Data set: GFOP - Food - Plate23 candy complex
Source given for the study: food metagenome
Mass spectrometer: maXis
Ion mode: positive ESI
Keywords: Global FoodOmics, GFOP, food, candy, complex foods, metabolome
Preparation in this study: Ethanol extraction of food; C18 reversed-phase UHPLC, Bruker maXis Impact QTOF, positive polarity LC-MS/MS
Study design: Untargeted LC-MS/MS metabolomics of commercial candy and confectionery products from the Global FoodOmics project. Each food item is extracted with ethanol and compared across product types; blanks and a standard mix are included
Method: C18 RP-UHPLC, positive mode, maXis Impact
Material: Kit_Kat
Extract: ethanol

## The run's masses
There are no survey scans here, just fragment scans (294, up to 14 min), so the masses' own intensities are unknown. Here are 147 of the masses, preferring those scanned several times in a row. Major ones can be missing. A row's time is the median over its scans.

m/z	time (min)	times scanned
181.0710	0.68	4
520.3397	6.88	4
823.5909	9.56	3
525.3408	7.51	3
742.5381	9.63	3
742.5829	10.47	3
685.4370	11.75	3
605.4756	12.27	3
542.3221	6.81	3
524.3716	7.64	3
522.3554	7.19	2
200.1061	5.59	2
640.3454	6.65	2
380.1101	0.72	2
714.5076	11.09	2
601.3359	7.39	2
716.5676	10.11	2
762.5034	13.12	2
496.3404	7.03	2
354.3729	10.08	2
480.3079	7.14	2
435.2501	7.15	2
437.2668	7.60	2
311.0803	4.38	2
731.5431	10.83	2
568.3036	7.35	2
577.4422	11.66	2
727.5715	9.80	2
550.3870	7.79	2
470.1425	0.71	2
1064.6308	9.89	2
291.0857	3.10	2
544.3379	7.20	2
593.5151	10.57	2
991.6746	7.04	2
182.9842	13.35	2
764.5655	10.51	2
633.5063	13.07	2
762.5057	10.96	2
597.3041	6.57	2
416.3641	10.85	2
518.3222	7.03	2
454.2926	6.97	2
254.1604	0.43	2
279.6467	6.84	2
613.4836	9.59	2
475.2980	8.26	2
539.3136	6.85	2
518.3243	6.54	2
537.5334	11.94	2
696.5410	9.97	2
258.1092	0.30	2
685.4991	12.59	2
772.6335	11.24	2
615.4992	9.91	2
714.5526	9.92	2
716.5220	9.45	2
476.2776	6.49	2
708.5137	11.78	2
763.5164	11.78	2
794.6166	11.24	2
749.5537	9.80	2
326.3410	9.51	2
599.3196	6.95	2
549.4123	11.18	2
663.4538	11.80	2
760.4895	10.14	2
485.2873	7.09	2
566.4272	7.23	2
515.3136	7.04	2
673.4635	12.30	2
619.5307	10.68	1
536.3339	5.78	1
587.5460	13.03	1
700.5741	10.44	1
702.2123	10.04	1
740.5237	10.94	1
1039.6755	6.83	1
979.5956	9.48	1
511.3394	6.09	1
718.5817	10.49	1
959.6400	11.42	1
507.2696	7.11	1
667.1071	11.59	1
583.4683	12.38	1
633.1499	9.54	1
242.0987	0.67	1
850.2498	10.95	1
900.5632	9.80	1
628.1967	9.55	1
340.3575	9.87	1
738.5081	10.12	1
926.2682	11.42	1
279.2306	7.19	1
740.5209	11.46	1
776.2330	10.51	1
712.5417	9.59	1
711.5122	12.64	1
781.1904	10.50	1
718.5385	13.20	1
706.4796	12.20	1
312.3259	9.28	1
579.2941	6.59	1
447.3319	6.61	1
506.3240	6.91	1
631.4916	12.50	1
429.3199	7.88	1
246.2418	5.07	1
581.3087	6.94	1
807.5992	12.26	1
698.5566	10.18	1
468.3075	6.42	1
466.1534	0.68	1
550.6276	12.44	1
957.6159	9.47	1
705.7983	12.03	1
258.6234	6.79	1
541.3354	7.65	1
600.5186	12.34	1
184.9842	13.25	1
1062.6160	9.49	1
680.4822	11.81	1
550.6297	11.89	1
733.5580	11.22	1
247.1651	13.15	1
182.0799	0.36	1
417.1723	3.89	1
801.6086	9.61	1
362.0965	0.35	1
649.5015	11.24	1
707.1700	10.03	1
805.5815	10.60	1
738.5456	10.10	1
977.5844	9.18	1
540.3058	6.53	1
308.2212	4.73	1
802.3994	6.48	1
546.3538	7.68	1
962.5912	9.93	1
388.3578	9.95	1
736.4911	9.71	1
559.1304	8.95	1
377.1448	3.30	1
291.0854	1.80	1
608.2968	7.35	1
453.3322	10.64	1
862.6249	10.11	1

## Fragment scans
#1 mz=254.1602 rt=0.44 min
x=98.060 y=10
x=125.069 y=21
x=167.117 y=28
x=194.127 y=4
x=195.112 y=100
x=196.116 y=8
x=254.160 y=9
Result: [M+H]+ of C11H19N5O2; a weak lead is Verpacamide A, NC(N)=NCCCC1NC(=O)C2CCCN2C1=O or something close to it. Estimated probability 0.68. Likely class: Carboxylic acids and derivatives.
Peak formulas, by exact mass: 98.060 C5H8NO+ loss of C6H12N4O | 125.069 C6H9N2O+ loss of C5H11N3O | 167.117 C9H15N2O+ loss of C2H5N3O | 194.127 C10H16N3O+ loss of CH4N2O | 195.112 C10H15N2O2+ loss of CH5N3 | 254.160 precursor

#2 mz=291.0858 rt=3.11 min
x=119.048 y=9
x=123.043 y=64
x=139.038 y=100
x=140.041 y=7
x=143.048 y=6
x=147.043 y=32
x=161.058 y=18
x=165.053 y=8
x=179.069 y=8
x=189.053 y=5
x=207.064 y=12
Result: epicatechin, C15H14O6, [M+H]+, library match (level 2). SMILES c1cc(O)c(O)cc1C1Oc2cc(O)cc(O)c2CC1O The spectrum does not separate it from 3`,4,4`,5,7-Pentahydroxyflavan (Oc1cc(O)c2c(c1)OC(c1ccc(O)c(O)c1)CC2O). Class: Phenylpropanoids and polyketides > Flavonoids.
Peak formulas, by exact mass: 119.048 C8H7O+ loss of C7H8O5 | 123.043 C7H7O2+ loss of C8H8O4 | 139.038 C7H7O3+ loss of C8H8O3 | 143.048 C10H7O+ loss of C5H8O5 | 147.043 C9H7O2+ loss of C6H8O4 | 161.058 C10H9O2+ loss of C5H6O4 | 165.053 C9H9O3+ loss of C6H6O3 | 179.069 C10H11O3+ loss of C5H4O3 | 189.053 C11H9O3+ loss of C4H6O3 | 207.064 C11H11O4+ loss of C4H4O2

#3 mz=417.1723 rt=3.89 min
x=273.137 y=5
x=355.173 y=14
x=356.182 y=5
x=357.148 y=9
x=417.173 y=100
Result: [M+Na]+ of C17H30O10; a weak lead is CCCC(C)OC1OC(COC(=O)CC(C)(O)CC(=O)O)C(O)C(O)C1O or something close to it. Estimated probability 0.51.
Peak formulas, by exact mass: 355.173 C16H28NaO7+ loss of CH2O3 | 357.148 C15H26NaO8+ loss of C2H4O2 | 417.173 precursor
Structure candidates for C17H30O10 [M+Na]+, most likely first: CCCC(C)OC1OC(COC(=O)CC(C)(O)CC(=O)O)C(O)C(O)C1O, p=0.41 | none of these, p=0.59

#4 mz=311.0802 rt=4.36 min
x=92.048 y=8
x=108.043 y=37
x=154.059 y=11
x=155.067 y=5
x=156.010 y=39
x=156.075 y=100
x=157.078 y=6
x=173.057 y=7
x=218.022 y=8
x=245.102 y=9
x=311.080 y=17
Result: [M+H]+ of C12H14N4O4S, probably Sulfadimethoxine, COc1cc(NS(=O)(=O)c2ccc(N)cc2)nc(OC)n1. Estimated probability 0.79. Likely class: Benzene and substituted derivatives.
Peak formulas, by exact mass: 92.048 C6H6N+ from *c1ccc(N)cc1 | 108.043 C6H6NO+ | 154.059 C6H8N3O2+ from *Nc1cc(OC)nc(OC)n1 | 156.010 C6H6NO2S+ from *S(=O)(=O)c1ccc(N)cc1 | 156.075 C6H10N3O2+ from *Nc1cc(OC)nc(OC)n1 | 218.022 C6H8N3O4S+ from *S(=O)(=O)Nc1cc(OC)nc(OC)n1 | 245.102 C12H13N4O2+ loss of H2O2S | 311.080 precursor
Structure candidates for C12H14N4O4S [M+H]+, most likely first: Sulfadimethoxine, COc1cc(NS(=O)(=O)c2ccc(N)cc2)nc(OC)n1, p=0.79 | sulphamoprine, COc1cc(OC)nc(NS(=O)(=O)c2ccc(N)cc2)n1, p=0.09 | Sulfadoxine, COc1ncnc(NS(=O)(=O)c2ccc(N)cc2)c1OC, p=0.05 | none of these, p=0.07

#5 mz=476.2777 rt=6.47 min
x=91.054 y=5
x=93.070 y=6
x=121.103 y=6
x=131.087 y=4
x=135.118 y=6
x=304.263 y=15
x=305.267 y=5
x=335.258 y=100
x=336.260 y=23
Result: Level 3: LPE 18:3 | C23H42NO7P | [M+H]+.
Peak formulas, by exact mass: 91.054 C7H7+ | 93.070 C7H9+ | 304.263 C20H34NO+ loss of C3H9O6P | 335.258 C21H35O3+ loss of C2H8NO4P

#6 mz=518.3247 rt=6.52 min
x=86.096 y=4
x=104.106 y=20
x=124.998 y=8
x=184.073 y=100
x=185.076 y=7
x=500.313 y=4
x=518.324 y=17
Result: lysophosphatidylcholine; LPC 18:3; C26H48NO7P; [M+H]+.
Peak formulas, by exact mass: 86.096 C5H12N+ | 104.106 C5H14NO+ | 124.998 C2H6O4P+ | 184.073 C5H15NO4P+ | 500.313 C26H47NO6P+ loss of H2O | 518.324 precursor

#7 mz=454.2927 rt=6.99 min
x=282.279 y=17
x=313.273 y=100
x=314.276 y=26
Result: lysophosphatidylethanolamine; LPE 16:0; C21H44NO7P; [M+H]+.
Peak formulas, by exact mass: 282.279 C18H36NO+ loss of C3H9O6P | 313.273 C19H37O3+ loss of C2H8NO4P

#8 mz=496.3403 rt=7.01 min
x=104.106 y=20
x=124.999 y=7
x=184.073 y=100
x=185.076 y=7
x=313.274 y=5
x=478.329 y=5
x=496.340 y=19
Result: Lipid: LPC 16:0 (C24H50NO7P, [M+H]+).
Peak formulas, by exact mass: 104.106 C5H14NO+ | 124.999 C2H6O4P+ | 184.073 C5H15NO4P+ | 478.329 C24H49NO6P+ loss of H2O | 496.340 precursor

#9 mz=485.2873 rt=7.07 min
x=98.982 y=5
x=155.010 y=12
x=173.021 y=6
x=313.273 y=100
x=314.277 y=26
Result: Lipid LPG 16:0 (C22H45O9P, [M+H]+), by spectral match. (lysophosphatidylglycerol).
Peak formulas, by exact mass: 155.010 C3H8O5P+ | 313.273 C19H37O3+ loss of C3H9O6P

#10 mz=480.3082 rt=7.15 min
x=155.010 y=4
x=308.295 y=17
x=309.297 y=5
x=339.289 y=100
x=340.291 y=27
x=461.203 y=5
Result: Lipid: LPE 18:1 (C23H46NO7P, [M+H]+).
Peak formulas, by exact mass: 155.010 C3H8O5P+ | 308.295 C20H38NO+ loss of C3H9O6P | 339.289 C21H39O3+ loss of C2H8NO4P

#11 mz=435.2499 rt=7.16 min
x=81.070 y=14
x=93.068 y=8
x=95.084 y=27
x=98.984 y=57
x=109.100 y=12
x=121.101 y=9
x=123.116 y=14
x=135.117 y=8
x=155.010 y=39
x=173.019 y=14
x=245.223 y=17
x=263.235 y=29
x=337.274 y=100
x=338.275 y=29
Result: A weak lead: LPA 18:2, C21H39O7P, [M+H]+. Estimated probability 0.58.
Peak formulas, by exact mass: 81.070 C6H9+ | 93.068 C7H9+ | 95.084 C7H11+ | 98.984 H4O4P+ | 109.100 C8H13+ | 121.101 C9H13+ | 123.116 C9H15+ | 135.117 C10H15+ | 155.010 C3H8O5P+ | 173.019 C3H10O6P+ | 245.223 C18H29+ | 263.235 C18H31O+ loss of C3H9O6P | 337.274 C21H37O3+ loss of H3PO4

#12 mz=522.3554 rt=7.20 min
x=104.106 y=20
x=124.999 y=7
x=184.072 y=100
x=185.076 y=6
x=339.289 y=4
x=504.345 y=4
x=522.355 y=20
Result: lysophosphatidylcholine; LPC 18:1; C26H52NO7P; [M+H]+.
Peak formulas, by exact mass: 104.106 C5H14NO+ | 124.999 C2H6O4P+ | 184.072 C5H15NO4P+ | 504.345 C26H51NO6P+ loss of H2O | 522.355 precursor

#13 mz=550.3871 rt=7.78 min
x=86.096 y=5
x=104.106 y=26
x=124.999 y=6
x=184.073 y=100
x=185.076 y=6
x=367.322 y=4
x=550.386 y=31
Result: Fragments are those of a lysophosphatidylcholine. Mass fits LPC 20:1, C28H56NO7P, as [M+H]+.
Peak formulas, by exact mass: 86.096 C5H12N+ | 104.106 C5H14NO+ | 124.999 C2H6O4P+ | 184.073 C5H15NO4P+ | 550.386 precursor

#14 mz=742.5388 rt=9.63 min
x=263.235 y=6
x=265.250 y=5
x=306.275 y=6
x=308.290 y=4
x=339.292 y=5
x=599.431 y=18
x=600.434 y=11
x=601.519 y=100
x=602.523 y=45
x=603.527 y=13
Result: phosphatidylethanolamine; PE 36:3; C41H76NO8P; [M+H]+.
Peak formulas, by exact mass: 263.235 C18H31O+ | 265.250 C18H33O+ | 306.275 C20H36NO+ | 600.434 C33H63NO6P+ loss of C8H14O2 | 601.519 C39H69O4+ loss of C2H8NO4P

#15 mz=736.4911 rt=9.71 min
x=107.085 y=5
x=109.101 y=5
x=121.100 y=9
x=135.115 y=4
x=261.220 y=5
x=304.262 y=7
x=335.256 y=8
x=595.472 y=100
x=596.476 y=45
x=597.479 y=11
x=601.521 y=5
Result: [M+H]+ of PE 36:6, C41H70NO8P (rule-based lipid annotation).
Peak formulas, by exact mass: 107.085 C8H11+ | 109.101 C8H13+ | 121.100 C9H13+ | 135.115 C10H15+ | 261.220 C18H29O+ | 304.262 C20H34NO+ | 335.256 C21H35O3+ | 595.472 C39H63O4+ loss of C2H8NO4P

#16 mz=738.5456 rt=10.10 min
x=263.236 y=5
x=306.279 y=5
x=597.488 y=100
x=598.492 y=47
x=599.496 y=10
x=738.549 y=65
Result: Likely the lipid HexCer 34:1;O3 (C40H77NO9, [M+Na]+). This ion alone may not settle the call. Estimated probability 0.87.
Peak formulas, by exact mass: 263.236 C18H31O+ | 306.279 C20H36NO+ | 738.549 precursor

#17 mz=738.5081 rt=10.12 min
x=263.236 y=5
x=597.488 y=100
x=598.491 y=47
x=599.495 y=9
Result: Lipid: PE 36:5 (C41H72NO8P, [M+H]+). Only the total of carbons and double bonds is known.
Peak formulas, by exact mass: 263.236 C18H31O+ | 597.488 C39H65O4+ loss of C2H8NO4P

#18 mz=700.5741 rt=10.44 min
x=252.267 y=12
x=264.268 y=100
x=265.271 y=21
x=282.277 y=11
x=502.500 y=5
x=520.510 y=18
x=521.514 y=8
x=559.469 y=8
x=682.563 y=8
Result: Lipid: HexCer 18:1;O2/16:0 (C40H77NO8, [M+H]+).
Peak formulas, by exact mass: 252.267 C17H34N+ | 264.268 C18H34N+ | 282.277 C18H36NO+

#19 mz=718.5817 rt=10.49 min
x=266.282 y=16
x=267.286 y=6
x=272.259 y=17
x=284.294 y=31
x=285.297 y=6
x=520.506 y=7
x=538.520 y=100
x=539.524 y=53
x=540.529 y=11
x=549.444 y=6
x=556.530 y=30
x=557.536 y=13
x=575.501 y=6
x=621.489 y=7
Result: Likely the lipid HexCer 34:0;O3 (C40H79NO9, [M+H]+). Estimated probability 0.76.
Peak formulas, by exact mass: 266.282 C18H36N+ | 284.294 C18H38NO+ | 520.506 C34H66NO2+ loss of C6H14O7 | 538.520 C34H68NO3+ loss of C6H12O6 | 556.530 C34H70NO4+ loss of C6H10O5 | 575.501 C37H67O4+ | 621.489 C34H69O9+ loss of C6H11N

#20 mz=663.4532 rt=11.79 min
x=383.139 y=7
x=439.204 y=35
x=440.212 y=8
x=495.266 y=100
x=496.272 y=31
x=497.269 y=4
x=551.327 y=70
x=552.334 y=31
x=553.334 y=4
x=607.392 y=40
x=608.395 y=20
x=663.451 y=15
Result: [M+H]+ of Tris(2,4-di-tert-butylphenyl)phosphate (C42H63O4P); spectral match. CC(C)(C)c1ccc(OP(=O)(Oc2ccc(C(C)(C)C)cc2C(C)(C)C)Oc2ccc(C(C)(C)C)cc2C(C)(C)C)c(C(C)(C)C)c1. Class: Organic phosphoric acids and derivatives.
Peak formulas, by exact mass: 383.139 C22H24O4P+ | 439.204 C26H32O4P+ | 495.266 C30H40O4P+ loss of C12H24 | 551.327 C34H48O4P+ loss of C8H16 | 607.392 C38H56O4P+ loss of C4H8 | 663.451 precursor

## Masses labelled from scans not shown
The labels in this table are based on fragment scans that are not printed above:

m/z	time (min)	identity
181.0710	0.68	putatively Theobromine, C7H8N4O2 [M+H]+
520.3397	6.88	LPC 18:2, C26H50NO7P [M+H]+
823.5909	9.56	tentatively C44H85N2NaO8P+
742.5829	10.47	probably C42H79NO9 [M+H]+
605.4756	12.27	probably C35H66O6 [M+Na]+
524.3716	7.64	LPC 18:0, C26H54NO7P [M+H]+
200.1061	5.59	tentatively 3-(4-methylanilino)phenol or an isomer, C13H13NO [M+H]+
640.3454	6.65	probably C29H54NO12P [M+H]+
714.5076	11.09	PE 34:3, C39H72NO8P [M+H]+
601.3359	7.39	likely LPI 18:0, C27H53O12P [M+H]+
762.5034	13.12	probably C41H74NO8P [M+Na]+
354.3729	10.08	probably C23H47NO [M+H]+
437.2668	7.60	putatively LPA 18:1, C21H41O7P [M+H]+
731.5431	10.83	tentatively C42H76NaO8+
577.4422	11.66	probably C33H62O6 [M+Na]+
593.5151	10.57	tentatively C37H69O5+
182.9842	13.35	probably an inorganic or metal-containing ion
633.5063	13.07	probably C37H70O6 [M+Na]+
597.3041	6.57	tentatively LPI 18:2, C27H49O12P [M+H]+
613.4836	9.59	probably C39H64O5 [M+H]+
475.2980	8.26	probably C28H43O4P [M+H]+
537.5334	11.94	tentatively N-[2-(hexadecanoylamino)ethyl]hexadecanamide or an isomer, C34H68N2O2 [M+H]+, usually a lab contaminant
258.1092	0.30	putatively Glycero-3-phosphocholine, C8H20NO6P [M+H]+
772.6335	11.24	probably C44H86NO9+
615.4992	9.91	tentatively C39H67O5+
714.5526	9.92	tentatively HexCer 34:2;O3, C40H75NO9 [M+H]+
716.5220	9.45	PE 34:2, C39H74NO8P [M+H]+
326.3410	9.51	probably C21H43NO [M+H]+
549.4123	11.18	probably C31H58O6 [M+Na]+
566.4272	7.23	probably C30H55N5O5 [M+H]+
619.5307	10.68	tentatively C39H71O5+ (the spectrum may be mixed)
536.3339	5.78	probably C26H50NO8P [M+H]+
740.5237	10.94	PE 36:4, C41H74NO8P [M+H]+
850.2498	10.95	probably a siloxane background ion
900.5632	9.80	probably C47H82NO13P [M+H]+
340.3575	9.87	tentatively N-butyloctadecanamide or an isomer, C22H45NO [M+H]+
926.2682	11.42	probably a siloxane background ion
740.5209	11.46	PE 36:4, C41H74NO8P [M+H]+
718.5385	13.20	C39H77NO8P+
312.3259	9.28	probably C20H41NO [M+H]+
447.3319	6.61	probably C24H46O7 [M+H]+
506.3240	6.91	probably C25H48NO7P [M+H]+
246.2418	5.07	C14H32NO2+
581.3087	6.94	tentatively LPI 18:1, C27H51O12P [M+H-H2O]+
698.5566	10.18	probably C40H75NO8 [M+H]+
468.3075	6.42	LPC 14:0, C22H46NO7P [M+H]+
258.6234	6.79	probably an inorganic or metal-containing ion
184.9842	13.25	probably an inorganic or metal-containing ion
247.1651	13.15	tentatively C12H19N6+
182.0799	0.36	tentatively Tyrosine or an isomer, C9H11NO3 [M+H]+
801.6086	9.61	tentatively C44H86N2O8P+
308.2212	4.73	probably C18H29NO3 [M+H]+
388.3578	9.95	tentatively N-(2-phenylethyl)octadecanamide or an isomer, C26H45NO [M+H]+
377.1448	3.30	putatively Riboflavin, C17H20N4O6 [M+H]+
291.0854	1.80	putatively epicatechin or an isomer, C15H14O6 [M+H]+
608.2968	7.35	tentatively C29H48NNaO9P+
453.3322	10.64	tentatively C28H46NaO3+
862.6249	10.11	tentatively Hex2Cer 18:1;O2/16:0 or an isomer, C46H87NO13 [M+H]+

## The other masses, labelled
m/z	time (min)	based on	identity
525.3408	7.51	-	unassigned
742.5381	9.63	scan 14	PE 36:3, C41H76NO8P [M+H]+
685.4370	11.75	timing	probably [M+Na]+ of the molecule that gives 663.4538 (putatively Tris(2,4-di-tert-butylphenyl)phosphate), usually a lab contaminant
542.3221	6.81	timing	probably [M+Na]+ of the molecule that gives 520.3397 (LPC 18:2)
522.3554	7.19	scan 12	LPC 18:1, C26H52NO7P [M+H]+
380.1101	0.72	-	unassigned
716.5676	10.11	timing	probably [M+H]+ of the molecule that gives 738.5456 (likely HexCer 34:1;O3)
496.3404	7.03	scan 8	LPC 16:0, C24H50NO7P [M+H]+
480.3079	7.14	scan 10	LPE 18:1, C23H46NO7P [M+H]+
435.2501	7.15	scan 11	tentatively LPA 18:2, C21H39O7P [M+H]+
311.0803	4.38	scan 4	likely Sulfadimethoxine, C12H14N4O4S [M+H]+, often an added standard
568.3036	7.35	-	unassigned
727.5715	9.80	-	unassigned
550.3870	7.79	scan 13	LPC 20:1, C28H56NO7P [M+H]+
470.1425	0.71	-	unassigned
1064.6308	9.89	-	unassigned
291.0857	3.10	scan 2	putatively epicatechin or an isomer, C15H14O6 [M+H]+
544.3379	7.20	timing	probably [M+Na]+ of the molecule that gives 522.3554 (LPC 18:1)
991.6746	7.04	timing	probably [2M+H]+ of the molecule that gives 496.3404 (LPC 16:0)
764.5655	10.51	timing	probably [M+Na]+ of the molecule that gives 742.5829 (C42H79NO9)
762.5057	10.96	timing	probably [M+Na]+ of the molecule that gives 740.5237 (PE 36:4)
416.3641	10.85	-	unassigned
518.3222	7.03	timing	probably [M+Na]+ of the molecule that gives 496.3404 (LPC 16:0)
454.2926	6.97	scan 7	LPE 16:0, C21H44NO7P [M+H]+
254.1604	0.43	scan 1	tentatively Verpacamide A or an isomer, C11H19N5O2 [M+H]+
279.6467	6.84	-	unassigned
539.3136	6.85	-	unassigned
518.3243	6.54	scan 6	LPC 18:3, C26H48NO7P [M+H]+
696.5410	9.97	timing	probably [M+H-H2O]+ of the molecule that gives 714.5526 (tentatively HexCer 34:2;O3)
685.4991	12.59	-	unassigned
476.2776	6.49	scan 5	LPE 18:3, C23H42NO7P [M+H]+
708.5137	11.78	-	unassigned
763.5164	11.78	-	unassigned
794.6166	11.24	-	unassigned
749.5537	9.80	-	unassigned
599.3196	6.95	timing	probably [M+H]+ of the molecule that gives 581.3087 (tentatively LPI 18:1)
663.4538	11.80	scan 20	putatively Tris(2,4-di-tert-butylphenyl)phosphate, C42H63O4P [M+H]+, usually a lab contaminant
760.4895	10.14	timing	probably [M+Na]+ of the molecule that gives 738.5081 (PE 36:5)
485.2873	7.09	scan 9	putatively LPG 16:0, C22H45O9P [M+H]+
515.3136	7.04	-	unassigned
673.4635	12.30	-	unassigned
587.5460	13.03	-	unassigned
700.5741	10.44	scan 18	HexCer 18:1;O2/16:0, C40H77NO8 [M+H]+
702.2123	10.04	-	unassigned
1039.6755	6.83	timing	probably [2M+H]+ of the molecule that gives 520.3397 (LPC 18:2)
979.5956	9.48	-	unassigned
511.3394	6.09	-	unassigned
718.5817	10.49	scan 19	likely HexCer 34:0;O3, C40H79NO9 [M+H]+
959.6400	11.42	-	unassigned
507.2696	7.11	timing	probably [M+Na]+ of the molecule that gives 485.2873 (putatively LPG 16:0)
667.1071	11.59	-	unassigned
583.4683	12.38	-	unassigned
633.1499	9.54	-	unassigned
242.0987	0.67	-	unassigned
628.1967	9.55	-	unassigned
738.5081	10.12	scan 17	PE 36:5, C41H72NO8P [M+H]+
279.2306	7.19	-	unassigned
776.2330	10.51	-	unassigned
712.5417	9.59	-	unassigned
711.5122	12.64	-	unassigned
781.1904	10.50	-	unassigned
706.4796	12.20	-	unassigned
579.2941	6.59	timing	probably [M+H-H2O]+ of the molecule that gives 597.3041 (tentatively LPI 18:2)
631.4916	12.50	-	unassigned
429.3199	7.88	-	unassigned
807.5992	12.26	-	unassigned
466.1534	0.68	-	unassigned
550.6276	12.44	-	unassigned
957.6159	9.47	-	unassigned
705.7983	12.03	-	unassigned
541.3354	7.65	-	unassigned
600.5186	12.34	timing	probably [M+NH4]+ of the molecule that gives 605.4756 (C35H66O6)
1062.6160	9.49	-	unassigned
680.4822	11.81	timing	probably [M+NH4]+ of the molecule that gives 663.4538 (putatively Tris(2,4-di-tert-butylphenyl)phosphate), usually a lab contaminant
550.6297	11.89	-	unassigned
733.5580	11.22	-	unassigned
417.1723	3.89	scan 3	tentatively CCCC(C)OC1OC(COC(=O)CC(C)(O)CC(=O)O)C(O)C(O)C1O or an isomer, C17H30O10 [M+Na]+
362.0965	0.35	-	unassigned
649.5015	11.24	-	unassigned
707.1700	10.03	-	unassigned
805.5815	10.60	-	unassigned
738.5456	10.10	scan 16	likely HexCer 34:1;O3, C40H77NO9 [M+Na]+
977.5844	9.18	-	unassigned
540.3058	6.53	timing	probably [M+Na]+ of the molecule that gives 518.3243 (LPC 18:3)
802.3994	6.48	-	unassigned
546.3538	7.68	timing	probably [M+Na]+ of the molecule that gives 524.3716 (LPC 18:0)
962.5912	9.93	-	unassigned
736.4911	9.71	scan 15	PE 36:6, C41H70NO8P [M+H]+
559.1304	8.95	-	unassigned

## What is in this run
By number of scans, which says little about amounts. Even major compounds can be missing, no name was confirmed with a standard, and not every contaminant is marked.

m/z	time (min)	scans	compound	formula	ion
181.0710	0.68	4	putatively Theobromine	C7H8N4O2	[M+H]+
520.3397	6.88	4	LPC 18:2	C26H50NO7P	[M+H]+
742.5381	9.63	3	PE 36:3	C41H76NO8P	[M+H]+
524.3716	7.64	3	LPC 18:0	C26H54NO7P	[M+H]+
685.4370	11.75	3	putatively Tris(2,4-di-tert-butylphenyl)phosphate, usually a lab contaminant	C42H63O4P	probably [M+Na]+
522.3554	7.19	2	LPC 18:1	C26H52NO7P	[M+H]+
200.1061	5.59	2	tentatively 3-(4-methylanilino)phenol or an isomer	C13H13NO	[M+H]+
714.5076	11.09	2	PE 34:3	C39H72NO8P	[M+H]+
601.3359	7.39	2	likely LPI 18:0	C27H53O12P	[M+H]+
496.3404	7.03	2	LPC 16:0	C24H50NO7P	[M+H]+
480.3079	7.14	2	LPE 18:1	C23H46NO7P	[M+H]+
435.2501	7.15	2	tentatively LPA 18:2	C21H39O7P	[M+H]+
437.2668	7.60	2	putatively LPA 18:1	C21H41O7P	[M+H]+
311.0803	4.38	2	likely Sulfadimethoxine, often an added standard	C12H14N4O4S	[M+H]+
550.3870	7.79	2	LPC 20:1	C28H56NO7P	[M+H]+
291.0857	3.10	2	putatively epicatechin or an isomer	C15H14O6	[M+H]+
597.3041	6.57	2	tentatively LPI 18:2	C27H49O12P	[M+H]+
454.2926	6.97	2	LPE 16:0	C21H44NO7P	[M+H]+
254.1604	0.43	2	tentatively Verpacamide A or an isomer	C11H19N5O2	[M+H]+
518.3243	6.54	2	LPC 18:3	C26H48NO7P	[M+H]+
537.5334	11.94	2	tentatively N-[2-(hexadecanoylamino)ethyl]hexadecanamide or an isomer, usually a lab contaminant	C34H68N2O2	[M+H]+
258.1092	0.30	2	putatively Glycero-3-phosphocholine	C8H20NO6P	[M+H]+
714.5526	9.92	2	tentatively HexCer 34:2;O3	C40H75NO9	[M+H]+
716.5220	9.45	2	PE 34:2	C39H74NO8P	[M+H]+
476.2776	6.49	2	LPE 18:3	C23H42NO7P	[M+H]+
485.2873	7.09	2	putatively LPG 16:0	C22H45O9P	[M+H]+
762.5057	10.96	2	PE 36:4	C41H74NO8P	probably [M+Na]+
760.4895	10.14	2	PE 36:5	C41H72NO8P	probably [M+Na]+
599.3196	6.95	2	tentatively LPI 18:1	C27H51O12P	probably [M+H]+
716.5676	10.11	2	likely HexCer 34:1;O3	C40H77NO9	probably [M+H]+
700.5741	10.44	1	HexCer 18:1;O2/16:0	C40H77NO8	[M+H]+
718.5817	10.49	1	likely HexCer 34:0;O3	C40H79NO9	[M+H]+
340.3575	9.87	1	tentatively N-butyloctadecanamide or an isomer	C22H45NO	[M+H]+
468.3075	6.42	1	LPC 14:0	C22H46NO7P	[M+H]+
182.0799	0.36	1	tentatively Tyrosine or an isomer	C9H11NO3	[M+H]+
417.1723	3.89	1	tentatively CCCC(C)OC1OC(COC(=O)CC(C)(O)CC(=O)O)C(O)C(O)C1O or an isomer	C17H30O10	[M+Na]+
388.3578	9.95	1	tentatively N-(2-phenylethyl)octadecanamide or an isomer	C26H45NO	[M+H]+
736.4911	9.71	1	PE 36:6	C41H70NO8P	[M+H]+
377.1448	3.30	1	putatively Riboflavin	C17H20N4O6	[M+H]+
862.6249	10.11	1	tentatively Hex2Cer 18:1;O2/16:0 or an isomer	C46H87NO13	[M+H]+